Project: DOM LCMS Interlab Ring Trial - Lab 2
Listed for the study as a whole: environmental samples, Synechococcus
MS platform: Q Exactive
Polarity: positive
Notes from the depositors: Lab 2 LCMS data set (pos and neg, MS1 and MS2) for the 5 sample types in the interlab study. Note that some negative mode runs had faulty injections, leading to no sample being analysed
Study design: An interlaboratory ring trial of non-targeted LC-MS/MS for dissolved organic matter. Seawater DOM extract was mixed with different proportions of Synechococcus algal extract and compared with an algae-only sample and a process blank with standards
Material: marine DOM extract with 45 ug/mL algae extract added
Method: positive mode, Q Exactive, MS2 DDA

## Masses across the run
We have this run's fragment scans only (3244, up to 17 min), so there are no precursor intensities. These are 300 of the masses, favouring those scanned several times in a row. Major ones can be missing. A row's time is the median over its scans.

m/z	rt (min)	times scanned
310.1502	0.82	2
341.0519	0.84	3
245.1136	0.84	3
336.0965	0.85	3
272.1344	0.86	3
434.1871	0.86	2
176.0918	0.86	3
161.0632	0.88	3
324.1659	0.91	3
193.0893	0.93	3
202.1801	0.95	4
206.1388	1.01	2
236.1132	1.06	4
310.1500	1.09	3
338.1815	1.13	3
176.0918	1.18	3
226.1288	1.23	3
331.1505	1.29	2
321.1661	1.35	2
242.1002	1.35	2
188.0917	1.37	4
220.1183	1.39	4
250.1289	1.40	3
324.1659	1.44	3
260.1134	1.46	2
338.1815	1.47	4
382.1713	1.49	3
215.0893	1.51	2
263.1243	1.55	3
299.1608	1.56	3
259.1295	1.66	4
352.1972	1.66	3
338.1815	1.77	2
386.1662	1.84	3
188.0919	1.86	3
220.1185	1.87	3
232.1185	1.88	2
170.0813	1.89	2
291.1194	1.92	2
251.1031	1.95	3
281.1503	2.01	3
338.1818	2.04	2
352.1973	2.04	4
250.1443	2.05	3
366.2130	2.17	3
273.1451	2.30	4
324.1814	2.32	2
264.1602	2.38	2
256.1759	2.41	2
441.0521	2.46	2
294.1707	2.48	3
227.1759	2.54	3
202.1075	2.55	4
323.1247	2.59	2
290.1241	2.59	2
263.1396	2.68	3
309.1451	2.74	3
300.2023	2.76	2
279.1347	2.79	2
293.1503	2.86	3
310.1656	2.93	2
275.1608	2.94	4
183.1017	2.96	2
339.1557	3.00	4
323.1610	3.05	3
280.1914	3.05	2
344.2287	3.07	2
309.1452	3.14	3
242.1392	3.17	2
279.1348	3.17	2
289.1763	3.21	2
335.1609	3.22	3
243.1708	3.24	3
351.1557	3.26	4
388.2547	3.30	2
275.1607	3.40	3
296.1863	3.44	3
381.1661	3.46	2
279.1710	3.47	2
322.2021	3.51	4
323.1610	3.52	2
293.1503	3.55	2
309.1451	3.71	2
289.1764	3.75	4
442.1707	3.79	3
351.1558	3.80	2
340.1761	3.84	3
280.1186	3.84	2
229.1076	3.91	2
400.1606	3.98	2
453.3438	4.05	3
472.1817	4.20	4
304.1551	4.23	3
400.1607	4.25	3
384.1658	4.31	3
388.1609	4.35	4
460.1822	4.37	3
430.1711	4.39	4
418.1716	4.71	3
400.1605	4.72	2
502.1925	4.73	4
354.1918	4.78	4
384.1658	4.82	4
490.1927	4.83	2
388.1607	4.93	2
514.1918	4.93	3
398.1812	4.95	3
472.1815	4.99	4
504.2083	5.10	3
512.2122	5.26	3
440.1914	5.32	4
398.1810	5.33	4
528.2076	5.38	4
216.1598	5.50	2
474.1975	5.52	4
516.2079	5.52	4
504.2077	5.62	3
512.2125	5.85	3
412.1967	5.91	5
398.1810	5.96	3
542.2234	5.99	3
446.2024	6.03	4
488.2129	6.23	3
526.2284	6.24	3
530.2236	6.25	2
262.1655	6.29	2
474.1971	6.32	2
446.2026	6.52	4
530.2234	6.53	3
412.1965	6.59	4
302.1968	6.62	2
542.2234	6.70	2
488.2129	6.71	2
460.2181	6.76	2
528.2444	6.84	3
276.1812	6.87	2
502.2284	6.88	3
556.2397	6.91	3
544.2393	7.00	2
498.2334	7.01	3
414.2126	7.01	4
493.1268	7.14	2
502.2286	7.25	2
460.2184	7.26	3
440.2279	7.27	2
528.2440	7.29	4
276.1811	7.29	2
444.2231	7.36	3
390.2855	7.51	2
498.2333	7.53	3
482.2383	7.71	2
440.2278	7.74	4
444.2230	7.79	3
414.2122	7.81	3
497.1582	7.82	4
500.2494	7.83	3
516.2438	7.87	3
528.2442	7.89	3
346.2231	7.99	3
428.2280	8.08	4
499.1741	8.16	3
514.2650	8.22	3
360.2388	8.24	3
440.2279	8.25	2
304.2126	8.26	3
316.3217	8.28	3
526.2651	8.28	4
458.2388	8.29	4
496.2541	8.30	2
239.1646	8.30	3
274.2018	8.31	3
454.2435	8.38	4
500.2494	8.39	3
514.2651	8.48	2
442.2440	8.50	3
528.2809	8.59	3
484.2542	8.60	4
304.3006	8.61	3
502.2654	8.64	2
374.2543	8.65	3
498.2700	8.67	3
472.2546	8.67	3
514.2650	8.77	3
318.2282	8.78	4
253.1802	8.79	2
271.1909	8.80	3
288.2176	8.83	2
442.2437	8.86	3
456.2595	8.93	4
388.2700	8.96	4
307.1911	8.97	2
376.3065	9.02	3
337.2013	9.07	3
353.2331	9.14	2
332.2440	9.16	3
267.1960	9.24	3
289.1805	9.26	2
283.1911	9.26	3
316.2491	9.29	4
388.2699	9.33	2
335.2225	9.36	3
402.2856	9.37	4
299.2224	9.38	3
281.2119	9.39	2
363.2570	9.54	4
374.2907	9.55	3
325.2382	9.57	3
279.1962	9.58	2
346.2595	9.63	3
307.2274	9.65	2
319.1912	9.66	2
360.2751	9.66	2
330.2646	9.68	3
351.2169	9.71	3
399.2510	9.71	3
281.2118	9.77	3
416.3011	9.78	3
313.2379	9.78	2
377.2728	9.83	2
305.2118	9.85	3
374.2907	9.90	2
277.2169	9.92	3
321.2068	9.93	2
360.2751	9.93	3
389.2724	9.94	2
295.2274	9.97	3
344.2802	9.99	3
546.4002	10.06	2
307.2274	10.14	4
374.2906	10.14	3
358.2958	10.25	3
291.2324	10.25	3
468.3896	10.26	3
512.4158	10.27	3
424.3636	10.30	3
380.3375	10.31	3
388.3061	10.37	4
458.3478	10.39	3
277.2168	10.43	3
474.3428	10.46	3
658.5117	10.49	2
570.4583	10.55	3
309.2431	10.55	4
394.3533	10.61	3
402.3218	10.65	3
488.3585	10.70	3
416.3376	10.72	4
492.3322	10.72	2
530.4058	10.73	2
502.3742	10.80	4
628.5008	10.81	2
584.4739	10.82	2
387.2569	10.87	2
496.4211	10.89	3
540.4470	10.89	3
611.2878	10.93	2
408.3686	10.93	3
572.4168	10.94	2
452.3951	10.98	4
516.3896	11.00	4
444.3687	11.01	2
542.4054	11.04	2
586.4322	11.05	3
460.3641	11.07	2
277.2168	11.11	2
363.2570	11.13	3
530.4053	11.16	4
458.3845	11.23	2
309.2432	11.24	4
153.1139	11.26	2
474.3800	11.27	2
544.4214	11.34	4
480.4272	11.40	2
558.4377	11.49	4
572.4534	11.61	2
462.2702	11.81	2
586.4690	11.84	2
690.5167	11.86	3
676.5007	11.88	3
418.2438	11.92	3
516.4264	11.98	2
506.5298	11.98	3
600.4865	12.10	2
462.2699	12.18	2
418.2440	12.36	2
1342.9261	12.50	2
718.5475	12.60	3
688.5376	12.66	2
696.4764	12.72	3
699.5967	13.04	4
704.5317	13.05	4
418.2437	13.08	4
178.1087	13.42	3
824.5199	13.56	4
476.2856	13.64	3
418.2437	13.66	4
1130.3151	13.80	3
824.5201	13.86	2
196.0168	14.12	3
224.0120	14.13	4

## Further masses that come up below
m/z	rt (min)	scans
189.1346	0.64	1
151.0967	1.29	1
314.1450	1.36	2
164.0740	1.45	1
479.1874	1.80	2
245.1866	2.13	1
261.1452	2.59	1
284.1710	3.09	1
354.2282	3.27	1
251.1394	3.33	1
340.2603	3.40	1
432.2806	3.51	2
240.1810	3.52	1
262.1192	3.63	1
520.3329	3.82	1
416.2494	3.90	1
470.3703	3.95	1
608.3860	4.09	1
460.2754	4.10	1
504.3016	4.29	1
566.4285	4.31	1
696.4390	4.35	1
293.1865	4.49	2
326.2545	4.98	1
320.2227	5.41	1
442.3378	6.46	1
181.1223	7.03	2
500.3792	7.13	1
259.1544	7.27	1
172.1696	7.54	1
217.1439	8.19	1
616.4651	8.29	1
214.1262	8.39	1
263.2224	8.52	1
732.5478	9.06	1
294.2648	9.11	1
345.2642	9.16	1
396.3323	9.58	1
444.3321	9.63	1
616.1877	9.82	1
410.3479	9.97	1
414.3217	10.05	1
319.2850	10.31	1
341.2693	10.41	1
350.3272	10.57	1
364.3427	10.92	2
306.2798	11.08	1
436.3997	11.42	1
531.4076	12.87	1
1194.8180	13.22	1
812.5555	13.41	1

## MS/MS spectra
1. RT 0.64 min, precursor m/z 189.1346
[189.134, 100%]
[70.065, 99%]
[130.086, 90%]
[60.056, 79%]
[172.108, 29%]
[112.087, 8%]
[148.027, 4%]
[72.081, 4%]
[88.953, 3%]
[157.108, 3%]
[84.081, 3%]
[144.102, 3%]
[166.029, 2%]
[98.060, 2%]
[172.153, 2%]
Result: Level 2: Arginine methyl ester | C7H16N4O2 | [M+H]+ | COC(=O)C(N)CCCN=C(N)N.
Peak formulas, by exact mass: m/z 70.065 C4H8N+ | m/z 112.087 C5H10N3+ loss of C2H7NO2 | m/z 130.086 C6H12NO2+ loss of CH5N3 | m/z 157.108 C6H13N4O+ loss of CH4O | m/z 172.108 C7H14N3O2+ loss of NH3 | m/z 189.134 C7H17N4O2+ (precursor)

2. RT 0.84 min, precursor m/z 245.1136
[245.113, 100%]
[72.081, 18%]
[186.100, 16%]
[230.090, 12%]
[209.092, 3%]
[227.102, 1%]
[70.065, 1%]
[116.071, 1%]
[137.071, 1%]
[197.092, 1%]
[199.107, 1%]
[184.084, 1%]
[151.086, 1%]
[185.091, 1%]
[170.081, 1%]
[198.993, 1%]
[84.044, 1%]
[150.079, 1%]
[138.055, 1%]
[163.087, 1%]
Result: [M+H]+ of C10H16N2O5, probably palythine, COC1C(=N)CC(O)(CO)CC1=NCC(=O)O. Confidence 0.84. Class: Carboxylic acids and derivatives.
Peak formulas, by exact mass: m/z 70.065 C4H8N+ | m/z 72.081 C4H10N+ | m/z 116.071 C5H10NO2+ | m/z 137.071 C7H9N2O+ | m/z 151.086 C8H11N2O+ loss of C2H6O4 | m/z 170.081 C8H12NO3+ loss of C2H5NO2 | m/z 185.091 C8H13N2O3+ loss of C2H4O2 | m/z 197.092 C9H13N2O3+ loss of CH4O2 | m/z 199.107 C9H15N2O3+ loss of CH2O2 | m/z 209.092 C10H13N2O3+ loss of 2 H2O | m/z 227.102 C10H15N2O4+ loss of H2O | m/z 230.090 C9H14N2O5+• | m/z 245.113 C10H17N2O5+ (precursor)
Possible structures for C10H16N2O5 [M+H]+ (probability): 84% palythine, COC1C(=N)CC(O)(CO)CC1=NCC(=O)O | 16% not listed

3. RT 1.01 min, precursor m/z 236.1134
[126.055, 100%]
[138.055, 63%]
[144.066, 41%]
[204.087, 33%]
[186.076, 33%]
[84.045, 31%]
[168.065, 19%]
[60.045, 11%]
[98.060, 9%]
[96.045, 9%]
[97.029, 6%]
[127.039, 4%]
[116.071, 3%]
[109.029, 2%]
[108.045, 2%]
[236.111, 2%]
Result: Likely Methyl 2-acetamido-2-deoxy-glucopyranoside, COC1OC(CO)C(O)C(O)C1NC(C)=O or a close isomer (C9H17NO6, [M+H]+). Confidence 0.77. Class: Organooxygen compounds.
Peak formulas, by exact mass: m/z 60.045 C2H6NO+ | m/z 84.045 C4H6NO+ | m/z 96.045 C5H6NO+ | m/z 97.029 C5H5O2+ | m/z 98.060 C5H8NO+ | m/z 126.055 C6H8NO2+ | m/z 138.055 C7H8NO2+ | m/z 144.066 C6H10NO3+ loss of C3H8O3 | m/z 168.065 C8H10NO3+ | m/z 186.076 C8H12NO4+ | m/z 204.087 C8H14NO5+ loss of CH4O | m/z 236.111 C9H18NO6+ (precursor)

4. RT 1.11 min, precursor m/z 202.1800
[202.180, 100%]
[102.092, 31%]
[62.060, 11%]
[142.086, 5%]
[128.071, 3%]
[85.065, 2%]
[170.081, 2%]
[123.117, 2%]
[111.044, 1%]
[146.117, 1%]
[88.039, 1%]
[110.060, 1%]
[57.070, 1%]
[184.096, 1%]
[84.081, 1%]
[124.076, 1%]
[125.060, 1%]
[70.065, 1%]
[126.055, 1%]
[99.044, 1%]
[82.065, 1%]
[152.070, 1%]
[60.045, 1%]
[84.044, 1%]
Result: C11H23NO2, [M+H]+: 4-Hydroxy-1-(2-hydroxyethyl)-2,2,6,6-tetramethylpiperidine or an isomer (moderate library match). CC1(C)CC(O)CC(C)(C)N1CCO.
Peak formulas, by exact mass: m/z 62.060 C2H8NO+ | m/z 84.081 C5H10N+ | m/z 85.065 C5H9O+ | m/z 102.092 C5H12NO+ | m/z 123.117 C9H15+ | m/z 146.117 C7H16NO2+ loss of C4H8 | m/z 202.180 C11H24NO2+ (precursor)

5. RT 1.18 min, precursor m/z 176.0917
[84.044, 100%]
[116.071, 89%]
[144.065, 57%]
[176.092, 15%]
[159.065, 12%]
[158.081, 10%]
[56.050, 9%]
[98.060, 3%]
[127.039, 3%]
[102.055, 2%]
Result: Tentatively dimethyl 2-aminopentanedioate, COC(=O)CCC(N)C(=O)OC (C7H13NO4, [M+H]+). Confidence 0.70.
Peak formulas, by exact mass: m/z 56.050 C3H6N+ | m/z 84.044 C4H6NO+ loss of C3H8O3 | m/z 116.071 C5H10NO2+ loss of C2H4O2 | m/z 144.065 C6H10NO3+ loss of CH4O | m/z 158.081 C7H12NO3+ loss of H2O | m/z 159.065 C7H11O4+ loss of NH3 | m/z 176.092 C7H14NO4+ (precursor)
Possible structures for C7H13NO4 [M+H]+ (probability): 70% dimethyl 2-aminopentanedioate, COC(=O)CCC(N)C(=O)OC | 30% not listed

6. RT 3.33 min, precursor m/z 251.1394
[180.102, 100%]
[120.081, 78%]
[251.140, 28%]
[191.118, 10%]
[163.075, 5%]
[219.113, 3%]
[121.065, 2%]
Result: [M+H]+ of C13H18N2O3; a weak lead is COC(=O)C(Cc1ccccc1)NC(=O)C(C)N or something close to it. Confidence 0.64. Class: Carboxylic acids and derivatives.
Peak formulas, by exact mass: m/z 120.081 C8H10N+ | m/z 163.075 C10H11O2+ loss of C3H8N2O | m/z 180.102 C10H14NO2+ loss of C3H5NO | m/z 191.118 C11H15N2O+ loss of C2H4O2 | m/z 251.140 C13H19N2O3+ (precursor)

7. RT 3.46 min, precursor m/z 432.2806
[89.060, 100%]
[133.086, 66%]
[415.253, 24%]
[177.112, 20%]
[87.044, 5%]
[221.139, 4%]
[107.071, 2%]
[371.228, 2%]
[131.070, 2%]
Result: [M+NH4]+ of C18H38O10, probably Nonaethylene glycol, OCCOCCOCCOCCOCCOCCOCCOCCOCCO. Confidence 0.88.
Peak formulas, by exact mass: m/z 87.044 C4H7O2+ | m/z 89.060 C4H9O2+ | m/z 133.086 C6H13O3+ | m/z 177.112 C8H17O4+ | m/z 221.139 C10H21O5+ | m/z 415.253 C18H39O10+ loss of NH3
Possible structures for C18H38O10 [M+NH4]+ (probability): 88% Nonaethylene glycol, OCCOCCOCCOCCOCCOCCOCCOCCOCCO | 12% not listed

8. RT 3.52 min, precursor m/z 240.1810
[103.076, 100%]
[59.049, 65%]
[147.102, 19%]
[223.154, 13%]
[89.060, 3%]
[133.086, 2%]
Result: [M+NH4]+ of C10H22O5: Tetraglyme, COCCOCCOCCOCCOC. Confidence 0.99.
Peak formulas, by exact mass: m/z 59.049 C3H7O+ | m/z 103.076 C5H11O2+ | m/z 147.102 C7H15O3+ | m/z 223.154 C10H23O5+ loss of NH3
Possible structures for C10H22O5 [M+NH4]+ (probability): 99% Tetraglyme, COCCOCCOCCOCCOC | 1% not listed

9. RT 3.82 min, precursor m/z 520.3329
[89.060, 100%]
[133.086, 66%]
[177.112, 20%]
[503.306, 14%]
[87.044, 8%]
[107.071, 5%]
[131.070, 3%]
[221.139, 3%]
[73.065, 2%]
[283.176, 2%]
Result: C22H46O12, seen as [M+NH4]+. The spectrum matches undecaethylene glycol, OCCOCCOCCOCCOCCOCCOCCOCCOCCOCCOCCO (MSI level 2).
Peak formulas, by exact mass: m/z 73.065 C4H9O+ | m/z 87.044 C4H7O2+ | m/z 89.060 C4H9O2+ | m/z 131.070 C6H11O3+ | m/z 133.086 C6H13O3+ | m/z 177.112 C8H17O4+ | m/z 221.139 C10H21O5+ | m/z 503.306 C22H47O12+ loss of NH3

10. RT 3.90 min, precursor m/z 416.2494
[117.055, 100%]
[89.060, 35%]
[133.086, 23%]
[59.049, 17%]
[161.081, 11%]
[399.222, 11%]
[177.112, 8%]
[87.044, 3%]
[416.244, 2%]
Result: [M+NH4]+ of C17H34O10; a weak lead is COC(=O)COCCOCCOCCOCCOCCOCCOCCO or something close to it. Confidence 0.52.
Peak formulas, by exact mass: m/z 59.049 C3H7O+ | m/z 89.060 C4H9O2+ | m/z 117.055 C5H9O3+ | m/z 133.086 C6H13O3+ | m/z 161.081 C7H13O4+ | m/z 177.112 C8H17O4+ | m/z 399.222 C17H35O10+ loss of NH3
Possible structures for C17H34O10 [M+NH4]+ (probability): 38% COC(=O)COCCOCCOCCOCCOCCOCCOCCO | 62% not listed

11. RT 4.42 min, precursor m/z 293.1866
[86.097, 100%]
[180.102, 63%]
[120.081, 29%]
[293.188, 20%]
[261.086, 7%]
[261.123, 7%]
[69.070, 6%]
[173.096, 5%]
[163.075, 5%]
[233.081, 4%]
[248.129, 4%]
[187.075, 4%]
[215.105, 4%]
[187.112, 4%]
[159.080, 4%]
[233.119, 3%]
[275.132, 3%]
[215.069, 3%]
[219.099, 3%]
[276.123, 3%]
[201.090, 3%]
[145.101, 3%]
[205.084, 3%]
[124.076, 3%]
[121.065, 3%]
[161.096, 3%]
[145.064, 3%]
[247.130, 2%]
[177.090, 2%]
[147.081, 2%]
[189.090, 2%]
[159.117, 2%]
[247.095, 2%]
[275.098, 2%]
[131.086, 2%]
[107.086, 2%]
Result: [M+H]+ of C16H24N2O3; a weak lead is COC(=O)C(Cc1ccccc1)NC(=O)C(N)CC(C)C or something close to it. Confidence 0.52.
Peak formulas, by exact mass: m/z 69.070 C5H9+ | m/z 86.097 C5H12N+ | m/z 120.081 C8H10N+ | m/z 163.075 C10H11O2+ | m/z 173.096 C12H13O+ | m/z 180.102 C10H14NO2+ | m/z 248.129 C14H18NO3+ loss of C2H7N | m/z 293.188 C16H25N2O3+ (precursor)
Possible structures for C16H24N2O3 [M+H]+ (probability): 39% COC(=O)C(Cc1ccccc1)NC(=O)C(N)CC(C)C | 61% not listed

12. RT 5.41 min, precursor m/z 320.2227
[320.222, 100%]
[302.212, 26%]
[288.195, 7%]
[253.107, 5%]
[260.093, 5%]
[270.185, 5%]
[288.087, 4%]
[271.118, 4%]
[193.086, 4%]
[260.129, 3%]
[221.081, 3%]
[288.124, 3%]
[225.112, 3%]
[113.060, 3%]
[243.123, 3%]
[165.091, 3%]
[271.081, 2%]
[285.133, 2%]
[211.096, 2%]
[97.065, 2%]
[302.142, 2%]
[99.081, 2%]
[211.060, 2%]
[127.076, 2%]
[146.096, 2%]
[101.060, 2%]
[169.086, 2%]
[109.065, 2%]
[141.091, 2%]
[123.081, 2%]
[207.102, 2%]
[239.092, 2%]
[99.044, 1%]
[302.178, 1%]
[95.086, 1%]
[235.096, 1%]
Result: Tentatively Dihydrotetrabenazine, COc1cc2c(cc1OC)C1CC(O)C(CC(C)C)CN1CC2 (C19H29NO3, [M+H]+). Confidence 0.56. Class: Tetrahydroisoquinolines.
Peak formulas, by exact mass: m/z 95.086 C7H11+ | m/z 97.065 C6H9O+ | m/z 99.044 C5H7O2+ | m/z 99.081 C6H11O+ | m/z 101.060 C5H9O2+ | m/z 109.065 C7H9O+ | m/z 113.060 C6H9O2+ | m/z 127.076 C7H11O2+ | m/z 141.091 C8H13O2+ | m/z 146.096 C10H12N+ | m/z 165.091 C10H13O2+ | m/z 169.086 C9H13O3+ | m/z 193.086 C11H13O3+ | m/z 207.102 C12H15O3+ | m/z 270.185 C18H24NO+ | m/z 288.195 C18H26NO2+ loss of CH4O | m/z 302.212 C19H28NO2+ loss of H2O | m/z 320.222 C19H30NO3+ (precursor)
Possible structures for C19H29NO3 [M+H]+ (probability): 56% Dihydrotetrabenazine, COc1cc2c(cc1OC)C1CC(O)C(CC(C)C)CN1CC2 | 44% not listed

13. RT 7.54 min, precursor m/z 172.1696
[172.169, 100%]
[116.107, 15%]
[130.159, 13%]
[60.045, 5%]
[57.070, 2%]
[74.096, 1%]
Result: [M+H]+ of C10H21NO, probably N,N-Dibutylacetamide, CCCCN(CCCC)C(C)=O. Confidence 0.71.
Peak formulas, by exact mass: m/z 57.070 C4H9+ | m/z 60.045 C2H6NO+ | m/z 74.096 C4H12N+ loss of C6H10O | m/z 116.107 C6H14NO+ loss of C4H8 | m/z 130.159 C8H20N+ loss of C2H2O | m/z 172.169 C10H22NO+ (precursor)
Possible structures for C10H21NO [M+H]+ (probability): 71% N,N-Dibutylacetamide, CCCCN(CCCC)C(C)=O | 29% not listed

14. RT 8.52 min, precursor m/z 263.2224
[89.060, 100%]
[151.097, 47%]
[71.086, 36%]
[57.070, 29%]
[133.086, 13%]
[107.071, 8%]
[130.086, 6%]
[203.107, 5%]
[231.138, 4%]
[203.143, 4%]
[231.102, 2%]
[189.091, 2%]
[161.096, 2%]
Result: [M+H]+ of C14H30O4; a weak lead is 2-[2-(2-octoxyethoxy)ethoxy]ethanol, CCCCCCCCOCCOCCOCCO or something close to it. Confidence 0.51. Class: Organooxygen compounds.
Peak formulas, by exact mass: m/z 57.070 C4H9+ | m/z 71.086 C5H11+ | m/z 107.071 C4H11O3+ | m/z 151.097 C6H15O4+
Possible structures for C14H30O4 [M+H]+ (probability): 37% 2-[2-(2-octoxyethoxy)ethoxy]ethanol, CCCCCCCCOCCOCCOCCO | 63% not listed

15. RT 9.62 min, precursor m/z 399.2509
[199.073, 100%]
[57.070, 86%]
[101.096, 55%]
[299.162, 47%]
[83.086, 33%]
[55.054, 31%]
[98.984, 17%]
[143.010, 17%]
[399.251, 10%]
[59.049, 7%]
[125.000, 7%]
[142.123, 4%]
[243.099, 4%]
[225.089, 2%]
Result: [M+H]+ of C18H39O7P: Tri(butoxyethyl)phosphate, CCCCOCCOP(=O)(OCCOCCCC)OCCOCCCC. Confidence 0.97.
Peak formulas, by exact mass: m/z 55.054 C4H7+ | m/z 57.070 C4H9+ | m/z 59.049 C3H7O+ | m/z 83.086 C6H11+ | m/z 98.984 H4O4P+ | m/z 101.096 C6H13O+ | m/z 125.000 C2H6O4P+ | m/z 143.010 C2H8O5P+ | m/z 199.073 C6H16O5P+ | m/z 299.162 C12H28O6P+ | m/z 399.251 C18H40O7P+ (precursor)
Possible structures for C18H39O7P [M+H]+ (probability): 97% Tri(butoxyethyl)phosphate, CCCCOCCOP(=O)(OCCOCCCC)OCCOCCCC | 3% not listed

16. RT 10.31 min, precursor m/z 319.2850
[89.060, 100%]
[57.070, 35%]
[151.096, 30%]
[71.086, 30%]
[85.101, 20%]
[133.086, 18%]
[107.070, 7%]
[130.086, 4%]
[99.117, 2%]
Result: Neutral formula C18H38O4 ([M+H]+); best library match Triethylene Glycol Monododecyl Ether, SMILES CCCCCCCCCCCCOCCOCCOCCO. The spectrum does not place double bonds or branches.
Peak formulas, by exact mass: m/z 57.070 C4H9+ | m/z 71.086 C5H11+ | m/z 85.101 C6H13+ | m/z 99.117 C7H15+ | m/z 107.070 C4H11O3+ | m/z 151.096 C6H15O4+

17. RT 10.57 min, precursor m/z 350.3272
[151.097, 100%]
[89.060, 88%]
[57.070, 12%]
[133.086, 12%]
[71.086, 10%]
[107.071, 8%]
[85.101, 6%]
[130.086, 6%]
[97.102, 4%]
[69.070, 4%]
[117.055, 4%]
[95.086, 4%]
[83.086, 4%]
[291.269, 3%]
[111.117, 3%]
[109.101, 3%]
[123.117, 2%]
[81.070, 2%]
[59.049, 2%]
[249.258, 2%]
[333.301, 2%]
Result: [M+NH4]+ of C19H40O4; a weak lead is 2-[2-(2-tridecoxyethoxy)ethoxy]ethanol, CCCCCCCCCCCCCOCCOCCOCCO or something close to it. Confidence 0.56.
Peak formulas, by exact mass: m/z 57.070 C4H9+ | m/z 71.086 C5H11+ | m/z 85.101 C6H13+ | m/z 97.102 C7H13+ | m/z 107.071 C4H11O3+ | m/z 151.097 C6H15O4+

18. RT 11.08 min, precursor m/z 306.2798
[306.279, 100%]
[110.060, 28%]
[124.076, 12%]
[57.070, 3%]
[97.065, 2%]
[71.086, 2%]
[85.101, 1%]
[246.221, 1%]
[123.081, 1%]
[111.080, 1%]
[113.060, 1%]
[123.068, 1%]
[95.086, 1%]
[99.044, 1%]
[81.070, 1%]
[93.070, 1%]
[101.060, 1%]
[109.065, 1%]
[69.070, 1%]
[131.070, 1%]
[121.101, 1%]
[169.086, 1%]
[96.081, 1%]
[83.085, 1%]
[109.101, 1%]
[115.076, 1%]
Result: [M+H]+ of C20H35NO; a weak lead is 4-(tetradecylamino)phenol, CCCCCCCCCCCCCCNc1ccc(O)cc1 or something close to it. Confidence 0.60.
Peak formulas, by exact mass: m/z 57.070 C4H9+ | m/z 71.086 C5H11+ | m/z 85.101 C6H13+ | m/z 97.065 C6H9O+ | m/z 110.060 C6H8NO+ | m/z 111.080 C7H11O+ | m/z 124.076 C7H10NO+ | m/z 246.221 C17H28N+ loss of C3H8O | m/z 306.279 C20H36NO+ (precursor)

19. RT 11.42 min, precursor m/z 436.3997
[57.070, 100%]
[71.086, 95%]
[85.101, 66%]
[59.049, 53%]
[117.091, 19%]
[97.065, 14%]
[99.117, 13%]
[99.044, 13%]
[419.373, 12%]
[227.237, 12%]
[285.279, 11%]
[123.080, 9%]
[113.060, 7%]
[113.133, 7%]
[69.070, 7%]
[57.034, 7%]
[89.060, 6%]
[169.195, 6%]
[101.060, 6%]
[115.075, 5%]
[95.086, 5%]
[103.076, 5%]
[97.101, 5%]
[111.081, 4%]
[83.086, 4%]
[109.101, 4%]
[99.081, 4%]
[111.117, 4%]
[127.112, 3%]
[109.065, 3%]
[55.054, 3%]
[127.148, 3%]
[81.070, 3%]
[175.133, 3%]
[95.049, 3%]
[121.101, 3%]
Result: [M+NH4]+ of C24H50O5; a weak lead is CCCCCCCCCCCCOCC(C)OCC(C)OCC(C)OCC(C)O or something close to it. Confidence 0.54.
Peak formulas, by exact mass: m/z 57.034 C3H5O+ | m/z 57.070 C4H9+ | m/z 59.049 C3H7O+ | m/z 69.070 C5H9+ | m/z 71.086 C5H11+ | m/z 83.086 C6H11+ | m/z 85.101 C6H13+ | m/z 95.086 C7H11+ | m/z 97.065 C6H9O+ | m/z 97.101 C7H13+ | m/z 99.044 C5H7O2+ | m/z 99.117 C7H15+ | m/z 101.060 C5H9O2+ | m/z 103.076 C5H11O2+ | m/z 111.081 C7H11O+ | m/z 113.060 C6H9O2+ | m/z 113.133 C8H17+ | m/z 115.075 C6H11O2+ | m/z 117.091 C6H13O2+ | m/z 169.195 C12H25+ | m/z 227.237 C15H31O+ | m/z 419.373 C24H51O5+ loss of NH3

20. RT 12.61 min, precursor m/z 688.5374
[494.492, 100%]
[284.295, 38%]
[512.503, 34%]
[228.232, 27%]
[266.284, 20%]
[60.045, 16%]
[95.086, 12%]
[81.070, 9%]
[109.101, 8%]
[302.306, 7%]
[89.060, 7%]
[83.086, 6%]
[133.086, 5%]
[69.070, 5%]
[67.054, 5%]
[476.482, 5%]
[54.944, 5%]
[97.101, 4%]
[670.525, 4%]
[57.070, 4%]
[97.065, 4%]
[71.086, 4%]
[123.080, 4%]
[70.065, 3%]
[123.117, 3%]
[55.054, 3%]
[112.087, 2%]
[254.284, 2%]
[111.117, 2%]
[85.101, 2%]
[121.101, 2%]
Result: Likely alpha-glucuronyl ceramide, CCCCCCCCCCCCCCCC(O)C(COC1OC(C(=O)O)C(O)C(O)C1O)NC(=O)CCCCCCCCCCCCC or a close isomer (C38H73NO9, [M+H]+). Confidence 0.74.
Peak formulas, by exact mass: m/z 57.070 C4H9+ | m/z 60.045 C2H6NO+ | m/z 67.054 C5H7+ | m/z 69.070 C5H9+ | m/z 81.070 C6H9+ | m/z 83.086 C6H11+ | m/z 95.086 C7H11+ | m/z 97.101 C7H13+ | m/z 109.101 C8H13+ | m/z 228.232 C14H30NO+ | m/z 266.284 C18H36N+ | m/z 284.295 C18H38NO+ | m/z 302.306 C18H40NO2+ | m/z 476.482 C32H62NO+ | m/z 494.492 C32H64NO2+ | m/z 512.503 C32H66NO3+ | m/z 670.525 C38H72NO8+ loss of H2O

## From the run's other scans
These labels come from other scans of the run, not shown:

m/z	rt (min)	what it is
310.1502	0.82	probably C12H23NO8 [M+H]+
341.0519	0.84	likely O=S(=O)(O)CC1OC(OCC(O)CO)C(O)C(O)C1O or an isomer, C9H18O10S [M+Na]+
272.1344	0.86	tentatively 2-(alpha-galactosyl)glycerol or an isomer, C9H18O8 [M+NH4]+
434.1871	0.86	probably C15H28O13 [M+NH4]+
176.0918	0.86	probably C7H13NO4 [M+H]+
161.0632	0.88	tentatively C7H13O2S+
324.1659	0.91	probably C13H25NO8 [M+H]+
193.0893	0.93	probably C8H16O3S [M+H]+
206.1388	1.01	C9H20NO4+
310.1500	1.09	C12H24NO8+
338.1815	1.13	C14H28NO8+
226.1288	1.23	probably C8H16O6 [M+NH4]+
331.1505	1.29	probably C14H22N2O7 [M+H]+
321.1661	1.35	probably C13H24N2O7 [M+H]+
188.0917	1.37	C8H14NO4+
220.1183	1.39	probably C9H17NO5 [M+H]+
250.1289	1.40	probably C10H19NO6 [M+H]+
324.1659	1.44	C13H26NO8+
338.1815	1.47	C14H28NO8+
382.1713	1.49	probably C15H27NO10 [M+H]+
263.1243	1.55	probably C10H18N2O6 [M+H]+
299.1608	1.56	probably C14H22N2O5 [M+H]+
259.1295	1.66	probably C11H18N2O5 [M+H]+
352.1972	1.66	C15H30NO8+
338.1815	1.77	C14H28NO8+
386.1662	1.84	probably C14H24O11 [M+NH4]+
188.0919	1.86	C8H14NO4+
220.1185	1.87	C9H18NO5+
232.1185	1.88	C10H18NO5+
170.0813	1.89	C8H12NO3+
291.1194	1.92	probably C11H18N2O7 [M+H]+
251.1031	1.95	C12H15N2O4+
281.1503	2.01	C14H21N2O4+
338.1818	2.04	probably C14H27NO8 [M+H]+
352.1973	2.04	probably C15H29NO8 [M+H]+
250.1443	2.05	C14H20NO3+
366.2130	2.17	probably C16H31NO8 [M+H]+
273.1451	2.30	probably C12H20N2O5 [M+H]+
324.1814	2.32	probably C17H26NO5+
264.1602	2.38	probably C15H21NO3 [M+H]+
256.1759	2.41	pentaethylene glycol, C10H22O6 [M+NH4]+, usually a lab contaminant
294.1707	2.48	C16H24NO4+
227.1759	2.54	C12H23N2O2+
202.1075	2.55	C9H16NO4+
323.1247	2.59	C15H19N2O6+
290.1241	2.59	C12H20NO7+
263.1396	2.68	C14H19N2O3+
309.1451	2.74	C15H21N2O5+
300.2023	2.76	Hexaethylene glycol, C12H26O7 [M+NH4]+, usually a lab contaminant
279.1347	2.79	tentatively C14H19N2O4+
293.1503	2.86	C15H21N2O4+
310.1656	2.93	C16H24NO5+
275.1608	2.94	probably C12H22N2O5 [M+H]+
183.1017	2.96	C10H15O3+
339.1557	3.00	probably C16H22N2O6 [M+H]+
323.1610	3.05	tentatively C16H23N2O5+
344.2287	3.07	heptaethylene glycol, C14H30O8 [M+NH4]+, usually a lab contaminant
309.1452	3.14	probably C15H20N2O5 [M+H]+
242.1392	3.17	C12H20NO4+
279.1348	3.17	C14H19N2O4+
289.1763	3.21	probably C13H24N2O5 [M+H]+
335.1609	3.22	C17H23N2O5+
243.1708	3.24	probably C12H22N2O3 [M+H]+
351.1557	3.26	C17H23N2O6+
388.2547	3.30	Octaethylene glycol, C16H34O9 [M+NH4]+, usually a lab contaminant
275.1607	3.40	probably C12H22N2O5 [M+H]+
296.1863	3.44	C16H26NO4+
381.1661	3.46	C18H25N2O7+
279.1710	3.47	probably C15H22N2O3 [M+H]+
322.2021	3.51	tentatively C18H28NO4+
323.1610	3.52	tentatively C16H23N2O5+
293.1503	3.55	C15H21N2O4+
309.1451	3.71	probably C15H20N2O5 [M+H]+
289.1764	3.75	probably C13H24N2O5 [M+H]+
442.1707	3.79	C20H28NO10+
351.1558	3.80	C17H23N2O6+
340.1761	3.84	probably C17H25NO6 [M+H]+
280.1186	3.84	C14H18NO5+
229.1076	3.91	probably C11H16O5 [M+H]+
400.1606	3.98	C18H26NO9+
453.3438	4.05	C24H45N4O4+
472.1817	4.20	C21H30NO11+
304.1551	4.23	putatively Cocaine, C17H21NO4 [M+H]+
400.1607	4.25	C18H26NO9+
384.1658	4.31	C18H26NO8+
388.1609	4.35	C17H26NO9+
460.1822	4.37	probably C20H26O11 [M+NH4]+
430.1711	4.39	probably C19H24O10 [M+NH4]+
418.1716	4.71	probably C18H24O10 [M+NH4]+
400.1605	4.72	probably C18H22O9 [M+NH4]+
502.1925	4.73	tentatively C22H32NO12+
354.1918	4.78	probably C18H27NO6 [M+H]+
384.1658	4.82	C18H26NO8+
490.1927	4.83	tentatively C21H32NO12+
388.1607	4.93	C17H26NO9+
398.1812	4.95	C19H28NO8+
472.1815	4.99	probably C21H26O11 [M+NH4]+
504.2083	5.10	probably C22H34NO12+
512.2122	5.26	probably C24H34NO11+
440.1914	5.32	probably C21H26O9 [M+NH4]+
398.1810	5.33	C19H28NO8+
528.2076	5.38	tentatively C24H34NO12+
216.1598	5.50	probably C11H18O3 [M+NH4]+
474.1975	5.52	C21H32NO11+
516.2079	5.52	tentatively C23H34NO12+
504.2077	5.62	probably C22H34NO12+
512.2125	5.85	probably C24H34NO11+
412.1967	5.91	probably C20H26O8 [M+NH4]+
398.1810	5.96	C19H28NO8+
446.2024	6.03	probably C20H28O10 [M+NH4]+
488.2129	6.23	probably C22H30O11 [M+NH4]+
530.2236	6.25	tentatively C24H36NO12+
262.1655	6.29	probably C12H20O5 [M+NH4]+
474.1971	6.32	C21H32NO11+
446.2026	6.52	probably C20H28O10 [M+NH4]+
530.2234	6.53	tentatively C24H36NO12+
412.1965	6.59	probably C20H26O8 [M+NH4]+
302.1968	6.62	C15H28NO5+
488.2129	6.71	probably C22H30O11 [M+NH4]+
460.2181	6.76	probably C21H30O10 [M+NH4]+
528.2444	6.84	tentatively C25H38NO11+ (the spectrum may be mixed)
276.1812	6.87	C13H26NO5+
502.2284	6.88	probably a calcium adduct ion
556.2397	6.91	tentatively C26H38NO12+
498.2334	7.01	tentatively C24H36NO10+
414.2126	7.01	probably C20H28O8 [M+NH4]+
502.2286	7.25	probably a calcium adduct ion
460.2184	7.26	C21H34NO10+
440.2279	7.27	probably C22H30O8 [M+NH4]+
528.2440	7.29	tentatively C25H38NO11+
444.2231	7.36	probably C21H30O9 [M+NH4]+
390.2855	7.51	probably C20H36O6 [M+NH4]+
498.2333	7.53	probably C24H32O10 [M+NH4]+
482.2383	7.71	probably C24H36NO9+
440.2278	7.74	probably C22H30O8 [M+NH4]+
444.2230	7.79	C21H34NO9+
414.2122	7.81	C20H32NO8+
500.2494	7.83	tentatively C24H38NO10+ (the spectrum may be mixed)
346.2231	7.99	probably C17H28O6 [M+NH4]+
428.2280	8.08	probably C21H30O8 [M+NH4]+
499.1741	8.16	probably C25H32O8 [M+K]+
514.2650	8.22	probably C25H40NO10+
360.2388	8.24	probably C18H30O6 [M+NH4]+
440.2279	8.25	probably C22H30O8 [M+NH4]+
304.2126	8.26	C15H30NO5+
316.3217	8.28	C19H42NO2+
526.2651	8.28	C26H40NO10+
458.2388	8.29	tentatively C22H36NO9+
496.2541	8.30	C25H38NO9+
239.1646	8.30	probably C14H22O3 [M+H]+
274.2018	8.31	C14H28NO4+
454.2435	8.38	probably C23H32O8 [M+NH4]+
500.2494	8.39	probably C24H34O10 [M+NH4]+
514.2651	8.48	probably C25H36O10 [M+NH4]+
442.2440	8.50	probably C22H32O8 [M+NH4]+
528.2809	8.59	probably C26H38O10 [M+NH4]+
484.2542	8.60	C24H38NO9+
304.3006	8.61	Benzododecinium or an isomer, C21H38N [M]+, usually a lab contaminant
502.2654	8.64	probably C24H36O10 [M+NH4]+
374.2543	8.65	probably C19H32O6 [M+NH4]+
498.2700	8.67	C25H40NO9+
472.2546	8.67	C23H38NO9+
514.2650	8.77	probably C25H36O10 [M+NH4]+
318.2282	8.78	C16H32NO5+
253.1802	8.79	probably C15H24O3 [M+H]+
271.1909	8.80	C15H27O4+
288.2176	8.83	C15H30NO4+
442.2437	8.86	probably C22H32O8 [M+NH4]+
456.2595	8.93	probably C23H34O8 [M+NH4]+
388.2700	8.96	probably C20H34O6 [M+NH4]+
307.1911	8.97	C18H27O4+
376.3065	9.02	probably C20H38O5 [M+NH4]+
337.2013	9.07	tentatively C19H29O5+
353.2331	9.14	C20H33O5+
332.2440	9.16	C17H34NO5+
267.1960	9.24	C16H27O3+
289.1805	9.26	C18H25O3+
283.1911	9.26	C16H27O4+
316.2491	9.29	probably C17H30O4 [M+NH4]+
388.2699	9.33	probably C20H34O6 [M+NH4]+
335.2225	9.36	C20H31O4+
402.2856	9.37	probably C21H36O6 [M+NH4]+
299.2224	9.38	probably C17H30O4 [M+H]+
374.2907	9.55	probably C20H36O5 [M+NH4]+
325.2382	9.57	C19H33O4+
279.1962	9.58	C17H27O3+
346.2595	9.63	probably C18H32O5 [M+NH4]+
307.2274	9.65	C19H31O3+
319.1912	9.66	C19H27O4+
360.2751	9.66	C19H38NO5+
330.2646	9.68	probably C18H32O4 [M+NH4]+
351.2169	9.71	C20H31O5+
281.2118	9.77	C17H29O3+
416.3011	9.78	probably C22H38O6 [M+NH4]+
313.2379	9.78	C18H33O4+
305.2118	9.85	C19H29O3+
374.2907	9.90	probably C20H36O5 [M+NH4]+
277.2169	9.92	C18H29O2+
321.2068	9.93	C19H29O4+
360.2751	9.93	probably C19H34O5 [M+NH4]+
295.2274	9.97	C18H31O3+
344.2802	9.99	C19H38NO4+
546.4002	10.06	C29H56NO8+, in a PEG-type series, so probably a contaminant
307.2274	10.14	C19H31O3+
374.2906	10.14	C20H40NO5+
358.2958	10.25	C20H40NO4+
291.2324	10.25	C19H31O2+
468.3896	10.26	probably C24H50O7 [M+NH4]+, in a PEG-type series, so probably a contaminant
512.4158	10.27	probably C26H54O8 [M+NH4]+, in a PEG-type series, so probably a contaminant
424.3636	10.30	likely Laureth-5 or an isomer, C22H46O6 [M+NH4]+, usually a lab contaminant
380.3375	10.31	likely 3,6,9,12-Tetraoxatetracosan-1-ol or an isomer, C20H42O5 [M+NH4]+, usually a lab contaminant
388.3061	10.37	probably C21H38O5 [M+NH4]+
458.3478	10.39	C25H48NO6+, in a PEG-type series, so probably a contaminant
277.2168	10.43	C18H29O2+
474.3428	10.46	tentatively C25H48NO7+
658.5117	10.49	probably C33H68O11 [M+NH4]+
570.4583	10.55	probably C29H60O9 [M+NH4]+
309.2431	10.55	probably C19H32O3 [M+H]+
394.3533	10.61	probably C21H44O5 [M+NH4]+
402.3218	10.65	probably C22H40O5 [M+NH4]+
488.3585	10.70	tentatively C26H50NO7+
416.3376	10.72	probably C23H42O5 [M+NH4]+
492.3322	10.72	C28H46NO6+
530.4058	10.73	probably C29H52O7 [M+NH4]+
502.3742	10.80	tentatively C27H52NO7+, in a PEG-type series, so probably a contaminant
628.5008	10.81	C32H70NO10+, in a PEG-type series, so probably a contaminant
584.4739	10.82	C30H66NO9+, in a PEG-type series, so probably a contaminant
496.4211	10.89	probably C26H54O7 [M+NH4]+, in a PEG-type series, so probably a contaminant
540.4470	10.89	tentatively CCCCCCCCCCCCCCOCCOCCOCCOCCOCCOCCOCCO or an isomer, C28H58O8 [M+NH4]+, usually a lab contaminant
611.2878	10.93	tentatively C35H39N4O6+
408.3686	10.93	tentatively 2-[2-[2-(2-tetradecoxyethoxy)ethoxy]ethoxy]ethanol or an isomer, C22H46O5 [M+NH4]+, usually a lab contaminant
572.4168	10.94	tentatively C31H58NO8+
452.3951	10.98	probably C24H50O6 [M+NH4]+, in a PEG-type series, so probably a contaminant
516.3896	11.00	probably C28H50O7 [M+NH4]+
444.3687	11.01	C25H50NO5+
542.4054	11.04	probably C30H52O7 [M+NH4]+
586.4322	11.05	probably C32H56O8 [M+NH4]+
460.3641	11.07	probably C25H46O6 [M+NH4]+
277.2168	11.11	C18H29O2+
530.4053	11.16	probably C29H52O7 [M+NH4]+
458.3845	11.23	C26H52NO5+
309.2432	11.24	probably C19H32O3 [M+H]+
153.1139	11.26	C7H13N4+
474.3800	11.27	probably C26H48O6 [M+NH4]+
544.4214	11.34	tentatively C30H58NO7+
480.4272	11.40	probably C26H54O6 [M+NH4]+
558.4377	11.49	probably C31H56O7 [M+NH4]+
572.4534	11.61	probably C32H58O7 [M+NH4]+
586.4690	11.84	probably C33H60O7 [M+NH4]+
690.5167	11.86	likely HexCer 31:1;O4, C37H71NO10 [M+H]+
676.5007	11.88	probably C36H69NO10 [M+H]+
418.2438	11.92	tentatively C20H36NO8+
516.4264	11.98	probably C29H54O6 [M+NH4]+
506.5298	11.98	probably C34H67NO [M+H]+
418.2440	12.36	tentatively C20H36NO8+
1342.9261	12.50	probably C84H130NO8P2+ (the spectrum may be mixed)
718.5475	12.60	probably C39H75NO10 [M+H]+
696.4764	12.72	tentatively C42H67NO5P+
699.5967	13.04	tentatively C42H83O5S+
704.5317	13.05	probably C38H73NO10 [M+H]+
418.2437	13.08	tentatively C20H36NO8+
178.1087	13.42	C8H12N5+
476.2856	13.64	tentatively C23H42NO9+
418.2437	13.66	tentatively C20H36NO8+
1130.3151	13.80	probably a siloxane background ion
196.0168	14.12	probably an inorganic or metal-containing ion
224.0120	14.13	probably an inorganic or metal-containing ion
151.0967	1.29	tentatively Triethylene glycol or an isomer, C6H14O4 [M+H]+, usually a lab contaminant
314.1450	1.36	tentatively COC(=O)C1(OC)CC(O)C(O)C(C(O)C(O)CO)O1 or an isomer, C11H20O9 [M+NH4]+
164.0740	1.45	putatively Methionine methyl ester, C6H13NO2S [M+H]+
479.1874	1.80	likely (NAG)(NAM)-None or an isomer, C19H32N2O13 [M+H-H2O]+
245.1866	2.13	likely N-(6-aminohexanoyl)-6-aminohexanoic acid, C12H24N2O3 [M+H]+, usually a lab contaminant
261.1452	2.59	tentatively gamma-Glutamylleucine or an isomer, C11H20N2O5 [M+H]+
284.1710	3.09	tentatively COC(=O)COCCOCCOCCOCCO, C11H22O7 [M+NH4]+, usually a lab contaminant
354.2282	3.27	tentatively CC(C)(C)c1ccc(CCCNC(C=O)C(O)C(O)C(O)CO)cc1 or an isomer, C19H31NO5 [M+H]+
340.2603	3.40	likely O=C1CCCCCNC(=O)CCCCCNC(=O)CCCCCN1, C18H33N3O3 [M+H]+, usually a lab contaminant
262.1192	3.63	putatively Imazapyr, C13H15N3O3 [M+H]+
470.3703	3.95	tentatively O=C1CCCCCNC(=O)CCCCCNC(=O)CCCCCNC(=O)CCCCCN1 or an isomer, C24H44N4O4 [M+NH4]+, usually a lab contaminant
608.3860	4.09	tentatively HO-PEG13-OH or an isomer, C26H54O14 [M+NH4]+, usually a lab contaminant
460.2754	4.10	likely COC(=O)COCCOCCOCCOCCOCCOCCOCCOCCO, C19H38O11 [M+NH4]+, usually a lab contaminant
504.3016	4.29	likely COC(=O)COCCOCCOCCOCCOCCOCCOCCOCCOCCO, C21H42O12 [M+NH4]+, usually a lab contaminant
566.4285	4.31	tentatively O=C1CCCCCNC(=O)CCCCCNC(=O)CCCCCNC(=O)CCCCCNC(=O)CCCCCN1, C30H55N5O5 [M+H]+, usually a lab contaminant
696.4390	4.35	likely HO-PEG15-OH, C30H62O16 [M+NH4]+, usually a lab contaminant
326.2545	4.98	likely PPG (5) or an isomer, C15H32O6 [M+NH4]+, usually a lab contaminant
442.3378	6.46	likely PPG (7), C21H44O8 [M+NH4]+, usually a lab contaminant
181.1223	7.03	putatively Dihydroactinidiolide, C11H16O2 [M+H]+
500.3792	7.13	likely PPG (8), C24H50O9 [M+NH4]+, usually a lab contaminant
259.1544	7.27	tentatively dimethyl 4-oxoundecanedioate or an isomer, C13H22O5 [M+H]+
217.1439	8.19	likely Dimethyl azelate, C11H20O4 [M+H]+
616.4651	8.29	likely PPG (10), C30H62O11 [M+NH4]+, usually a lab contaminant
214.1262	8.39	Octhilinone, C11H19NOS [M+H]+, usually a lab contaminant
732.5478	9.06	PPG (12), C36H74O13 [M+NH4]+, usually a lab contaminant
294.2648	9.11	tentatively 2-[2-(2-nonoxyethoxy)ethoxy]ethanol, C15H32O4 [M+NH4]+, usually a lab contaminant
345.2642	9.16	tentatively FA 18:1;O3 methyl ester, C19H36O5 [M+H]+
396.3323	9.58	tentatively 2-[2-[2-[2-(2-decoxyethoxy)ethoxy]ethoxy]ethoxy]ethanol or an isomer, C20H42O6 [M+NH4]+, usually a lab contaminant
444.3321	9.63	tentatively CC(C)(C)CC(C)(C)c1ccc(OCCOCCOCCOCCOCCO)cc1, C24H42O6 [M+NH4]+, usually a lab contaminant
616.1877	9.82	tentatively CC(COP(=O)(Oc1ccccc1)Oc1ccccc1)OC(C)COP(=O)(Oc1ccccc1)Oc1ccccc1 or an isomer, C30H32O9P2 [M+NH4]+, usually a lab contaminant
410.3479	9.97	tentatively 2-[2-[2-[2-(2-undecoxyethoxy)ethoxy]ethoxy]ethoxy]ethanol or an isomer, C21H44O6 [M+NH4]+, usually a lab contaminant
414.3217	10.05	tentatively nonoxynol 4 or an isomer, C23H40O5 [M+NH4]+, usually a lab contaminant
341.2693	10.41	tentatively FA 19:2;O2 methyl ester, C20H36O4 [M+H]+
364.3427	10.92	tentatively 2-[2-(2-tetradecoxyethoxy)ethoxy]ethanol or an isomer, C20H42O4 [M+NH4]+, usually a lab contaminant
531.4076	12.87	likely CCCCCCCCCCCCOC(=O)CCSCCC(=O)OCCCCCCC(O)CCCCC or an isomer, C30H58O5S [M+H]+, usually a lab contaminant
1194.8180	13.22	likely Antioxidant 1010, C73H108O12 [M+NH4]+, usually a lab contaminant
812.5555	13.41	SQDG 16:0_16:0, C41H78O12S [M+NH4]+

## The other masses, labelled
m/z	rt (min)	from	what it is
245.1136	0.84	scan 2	likely palythine, C10H16N2O5 [M+H]+
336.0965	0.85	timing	probably [M+NH4]+ of the molecule that gives 341.0519 (likely O=S(=O)(O)CC1OC(OCC(O)CO)C(O)C(O)C1O or an isomer)
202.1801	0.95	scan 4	tentatively 4-Hydroxy-1-(2-hydroxyethyl)-2,2,6,6-tetramethylpiperidine or an isomer, C11H23NO2 [M+H]+, usually a lab contaminant
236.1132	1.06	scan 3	likely Methyl 2-acetamido-2-deoxy-glucopyranoside or an isomer, C9H17NO6 [M+H]+
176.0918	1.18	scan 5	tentatively dimethyl 2-aminopentanedioate, C7H13NO4 [M+H]+
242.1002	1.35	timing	probably [M+Na]+ of the molecule that gives 220.1183 (C9H17NO5)
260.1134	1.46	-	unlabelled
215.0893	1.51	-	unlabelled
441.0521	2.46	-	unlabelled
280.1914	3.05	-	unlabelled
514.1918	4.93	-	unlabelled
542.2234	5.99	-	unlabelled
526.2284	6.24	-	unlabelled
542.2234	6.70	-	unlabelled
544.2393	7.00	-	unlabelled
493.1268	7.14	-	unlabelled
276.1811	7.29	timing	probably [M+NH4]+ of the molecule that gives 259.1544 (tentatively dimethyl 4-oxoundecanedioate or an isomer)
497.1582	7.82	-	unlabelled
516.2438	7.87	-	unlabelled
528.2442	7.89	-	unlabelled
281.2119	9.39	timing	probably [M+H-H2O]+ of the molecule that gives 299.2224 (C17H30O4)
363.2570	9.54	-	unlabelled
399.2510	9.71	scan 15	Tri(butoxyethyl)phosphate, C18H39O7P [M+H]+, usually a lab contaminant
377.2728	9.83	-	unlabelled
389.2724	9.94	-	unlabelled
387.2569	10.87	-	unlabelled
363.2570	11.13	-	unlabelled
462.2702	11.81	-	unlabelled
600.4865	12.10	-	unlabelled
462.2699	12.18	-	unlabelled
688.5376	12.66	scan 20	likely alpha-glucuronyl ceramide or an isomer, C38H73NO9 [M+H]+
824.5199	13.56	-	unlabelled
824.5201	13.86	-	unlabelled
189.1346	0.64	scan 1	putatively Arginine methyl ester, C7H16N4O2 [M+H]+
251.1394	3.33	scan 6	tentatively COC(=O)C(Cc1ccccc1)NC(=O)C(C)N or an isomer, C13H18N2O3 [M+H]+
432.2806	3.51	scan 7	likely Nonaethylene glycol, C18H38O10 [M+NH4]+, usually a lab contaminant
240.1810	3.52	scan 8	Tetraglyme, C10H22O5 [M+NH4]+, usually a lab contaminant
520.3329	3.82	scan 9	putatively undecaethylene glycol, C22H46O12 [M+NH4]+, usually a lab contaminant
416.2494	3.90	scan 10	tentatively COC(=O)COCCOCCOCCOCCOCCOCCOCCO or an isomer, C17H34O10 [M+NH4]+, usually a lab contaminant
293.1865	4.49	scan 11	tentatively COC(=O)C(Cc1ccccc1)NC(=O)C(N)CC(C)C or an isomer, C16H24N2O3 [M+H]+
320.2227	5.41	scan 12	tentatively Dihydrotetrabenazine, C19H29NO3 [M+H]+
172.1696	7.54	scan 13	likely N,N-Dibutylacetamide, C10H21NO [M+H]+, usually a lab contaminant
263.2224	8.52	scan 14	tentatively 2-[2-(2-octoxyethoxy)ethoxy]ethanol or an isomer, C14H30O4 [M+H]+, usually a lab contaminant
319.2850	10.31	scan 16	putatively Triethylene Glycol Monododecyl Ether or an isomer, C18H38O4 [M+H]+, usually a lab contaminant
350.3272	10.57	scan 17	tentatively 2-[2-(2-tridecoxyethoxy)ethoxy]ethanol or an isomer, C19H40O4 [M+NH4]+, usually a lab contaminant
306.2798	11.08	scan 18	tentatively 4-(tetradecylamino)phenol or an isomer, C20H35NO [M+H]+
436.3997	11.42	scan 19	tentatively CCCCCCCCCCCCOCC(C)OCC(C)OCC(C)OCC(C)O or an isomer, C24H50O5 [M+NH4]+, usually a lab contaminant

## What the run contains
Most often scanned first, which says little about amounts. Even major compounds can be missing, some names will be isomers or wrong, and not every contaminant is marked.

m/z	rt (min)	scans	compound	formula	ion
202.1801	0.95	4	tentatively 4-Hydroxy-1-(2-hydroxyethyl)-2,2,6,6-tetramethylpiperidine or an isomer, usually a lab contaminant	C11H23NO2	[M+H]+
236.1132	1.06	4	likely Methyl 2-acetamido-2-deoxy-glucopyranoside or an isomer	C9H17NO6	[M+H]+
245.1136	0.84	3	likely palythine	C10H16N2O5	[M+H]+
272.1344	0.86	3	tentatively 2-(alpha-galactosyl)glycerol or an isomer	C9H18O8	[M+NH4]+
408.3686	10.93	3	tentatively 2-[2-[2-(2-tetradecoxyethoxy)ethoxy]ethoxy]ethanol or an isomer, usually a lab contaminant	C22H46O5	[M+NH4]+
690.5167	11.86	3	likely HexCer 31:1;O4	C37H71NO10	[M+H]+
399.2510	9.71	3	Tri(butoxyethyl)phosphate, usually a lab contaminant	C18H39O7P	[M+H]+
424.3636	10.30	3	likely Laureth-5 or an isomer, usually a lab contaminant	C22H46O6	[M+NH4]+
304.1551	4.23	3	putatively Cocaine	C17H21NO4	[M+H]+
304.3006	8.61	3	Benzododecinium or an isomer, usually a lab contaminant	C21H38N	[M]+
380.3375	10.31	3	likely 3,6,9,12-Tetraoxatetracosan-1-ol or an isomer, usually a lab contaminant	C20H42O5	[M+NH4]+
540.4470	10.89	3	tentatively CCCCCCCCCCCCCCOCCOCCOCCOCCOCCOCCOCCO or an isomer, usually a lab contaminant	C28H58O8	[M+NH4]+
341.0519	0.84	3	likely O=S(=O)(O)CC1OC(OCC(O)CO)C(O)C(O)C1O or an isomer	C9H18O10S	[M+Na]+
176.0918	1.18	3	tentatively dimethyl 2-aminopentanedioate	C7H13NO4	[M+H]+
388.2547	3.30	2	Octaethylene glycol, usually a lab contaminant	C16H34O9	[M+NH4]+
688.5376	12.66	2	likely alpha-glucuronyl ceramide or an isomer	C38H73NO9	[M+H]+
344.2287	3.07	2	heptaethylene glycol, usually a lab contaminant	C14H30O8	[M+NH4]+
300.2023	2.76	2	Hexaethylene glycol, usually a lab contaminant	C12H26O7	[M+NH4]+
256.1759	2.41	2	pentaethylene glycol, usually a lab contaminant	C10H22O6	[M+NH4]+
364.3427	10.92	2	tentatively 2-[2-(2-tetradecoxyethoxy)ethoxy]ethanol or an isomer, usually a lab contaminant	C20H42O4	[M+NH4]+
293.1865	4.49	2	tentatively COC(=O)C(Cc1ccccc1)NC(=O)C(N)CC(C)C or an isomer	C16H24N2O3	[M+H]+
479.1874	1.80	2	likely (NAG)(NAM)-None or an isomer	C19H32N2O13	[M+H-H2O]+
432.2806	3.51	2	likely Nonaethylene glycol, usually a lab contaminant	C18H38O10	[M+NH4]+
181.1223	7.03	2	putatively Dihydroactinidiolide	C11H16O2	[M+H]+
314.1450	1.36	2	tentatively COC(=O)C1(OC)CC(O)C(O)C(C(O)C(O)CO)O1 or an isomer	C11H20O9	[M+NH4]+
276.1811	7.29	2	tentatively dimethyl 4-oxoundecanedioate or an isomer	C13H22O5	probably [M+NH4]+
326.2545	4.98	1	likely PPG (5) or an isomer, usually a lab contaminant	C15H32O6	[M+NH4]+
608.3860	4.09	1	tentatively HO-PEG13-OH or an isomer, usually a lab contaminant	C26H54O14	[M+NH4]+
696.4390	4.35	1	likely HO-PEG15-OH, usually a lab contaminant	C30H62O16	[M+NH4]+
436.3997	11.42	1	tentatively CCCCCCCCCCCCOCC(C)OCC(C)OCC(C)OCC(C)O or an isomer, usually a lab contaminant	C24H50O5	[M+NH4]+
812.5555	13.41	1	SQDG 16:0_16:0	C41H78O12S	[M+NH4]+
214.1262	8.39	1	Octhilinone, usually a lab contaminant	C11H19NOS	[M+H]+
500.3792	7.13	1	likely PPG (8), usually a lab contaminant	C24H50O9	[M+NH4]+
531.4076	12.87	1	likely CCCCCCCCCCCCOC(=O)CCSCCC(=O)OCCCCCCC(O)CCCCC or an isomer, usually a lab contaminant	C30H58O5S	[M+H]+
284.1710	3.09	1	tentatively COC(=O)COCCOCCOCCOCCO, usually a lab contaminant	C11H22O7	[M+NH4]+
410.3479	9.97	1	tentatively 2-[2-[2-[2-(2-undecoxyethoxy)ethoxy]ethoxy]ethoxy]ethanol or an isomer, usually a lab contaminant	C21H44O6	[M+NH4]+
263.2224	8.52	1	tentatively 2-[2-(2-octoxyethoxy)ethoxy]ethanol or an isomer, usually a lab contaminant	C14H30O4	[M+H]+
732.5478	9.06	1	PPG (12), usually a lab contaminant	C36H74O13	[M+NH4]+
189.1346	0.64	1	putatively Arginine methyl ester	C7H16N4O2	[M+H]+
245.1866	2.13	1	likely N-(6-aminohexanoyl)-6-aminohexanoic acid, usually a lab contaminant	C12H24N2O3	[M+H]+
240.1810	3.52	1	Tetraglyme, usually a lab contaminant	C10H22O5	[M+NH4]+
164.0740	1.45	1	putatively Methionine methyl ester	C6H13NO2S	[M+H]+
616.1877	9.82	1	tentatively CC(COP(=O)(Oc1ccccc1)Oc1ccccc1)OC(C)COP(=O)(Oc1ccccc1)Oc1ccccc1 or an isomer, usually a lab contaminant	C30H32O9P2	[M+NH4]+
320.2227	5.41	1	tentatively Dihydrotetrabenazine	C19H29NO3	[M+H]+
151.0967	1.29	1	tentatively Triethylene glycol or an isomer, usually a lab contaminant	C6H14O4	[M+H]+
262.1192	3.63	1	putatively Imazapyr	C13H15N3O3	[M+H]+
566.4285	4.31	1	tentatively O=C1CCCCCNC(=O)CCCCCNC(=O)CCCCCNC(=O)CCCCCNC(=O)CCCCCN1, usually a lab contaminant	C30H55N5O5	[M+H]+
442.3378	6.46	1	likely PPG (7), usually a lab contaminant	C21H44O8	[M+NH4]+
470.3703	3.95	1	tentatively O=C1CCCCCNC(=O)CCCCCNC(=O)CCCCCNC(=O)CCCCCN1 or an isomer, usually a lab contaminant	C24H44N4O4	[M+NH4]+
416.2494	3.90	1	tentatively COC(=O)COCCOCCOCCOCCOCCOCCOCCO or an isomer, usually a lab contaminant	C17H34O10	[M+NH4]+
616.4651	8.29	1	likely PPG (10), usually a lab contaminant	C30H62O11	[M+NH4]+
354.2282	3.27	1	tentatively CC(C)(C)c1ccc(CCCNC(C=O)C(O)C(O)C(O)CO)cc1 or an isomer	C19H31NO5	[M+H]+
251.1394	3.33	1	tentatively COC(=O)C(Cc1ccccc1)NC(=O)C(C)N or an isomer	C13H18N2O3	[M+H]+
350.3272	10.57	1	tentatively 2-[2-(2-tridecoxyethoxy)ethoxy]ethanol or an isomer, usually a lab contaminant	C19H40O4	[M+NH4]+
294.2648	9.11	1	tentatively 2-[2-(2-nonoxyethoxy)ethoxy]ethanol, usually a lab contaminant	C15H32O4	[M+NH4]+
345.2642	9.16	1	tentatively FA 18:1;O3 methyl ester	C19H36O5	[M+H]+
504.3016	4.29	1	likely COC(=O)COCCOCCOCCOCCOCCOCCOCCOCCOCCO, usually a lab contaminant	C21H42O12	[M+NH4]+
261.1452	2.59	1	tentatively gamma-Glutamylleucine or an isomer	C11H20N2O5	[M+H]+
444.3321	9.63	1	tentatively CC(C)(C)CC(C)(C)c1ccc(OCCOCCOCCOCCOCCO)cc1, usually a lab contaminant	C24H42O6	[M+NH4]+
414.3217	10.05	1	tentatively nonoxynol 4 or an isomer, usually a lab contaminant	C23H40O5	[M+NH4]+
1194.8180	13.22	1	likely Antioxidant 1010, usually a lab contaminant	C73H108O12	[M+NH4]+
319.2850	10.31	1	putatively Triethylene Glycol Monododecyl Ether or an isomer, usually a lab contaminant	C18H38O4	[M+H]+
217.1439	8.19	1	likely Dimethyl azelate	C11H20O4	[M+H]+
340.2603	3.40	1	likely O=C1CCCCCNC(=O)CCCCCNC(=O)CCCCCN1, usually a lab contaminant	C18H33N3O3	[M+H]+
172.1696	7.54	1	likely N,N-Dibutylacetamide, usually a lab contaminant	C10H21NO	[M+H]+
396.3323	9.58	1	tentatively 2-[2-[2-[2-(2-decoxyethoxy)ethoxy]ethoxy]ethoxy]ethanol or an isomer, usually a lab contaminant	C20H42O6	[M+NH4]+
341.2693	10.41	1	tentatively FA 19:2;O2 methyl ester	C20H36O4	[M+H]+
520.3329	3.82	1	putatively undecaethylene glycol, usually a lab contaminant	C22H46O12	[M+NH4]+
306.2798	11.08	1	tentatively 4-(tetradecylamino)phenol or an isomer	C20H35NO	[M+H]+
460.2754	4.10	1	likely COC(=O)COCCOCCOCCOCCOCCOCCOCCOCCO, usually a lab contaminant	C19H38O11	[M+NH4]+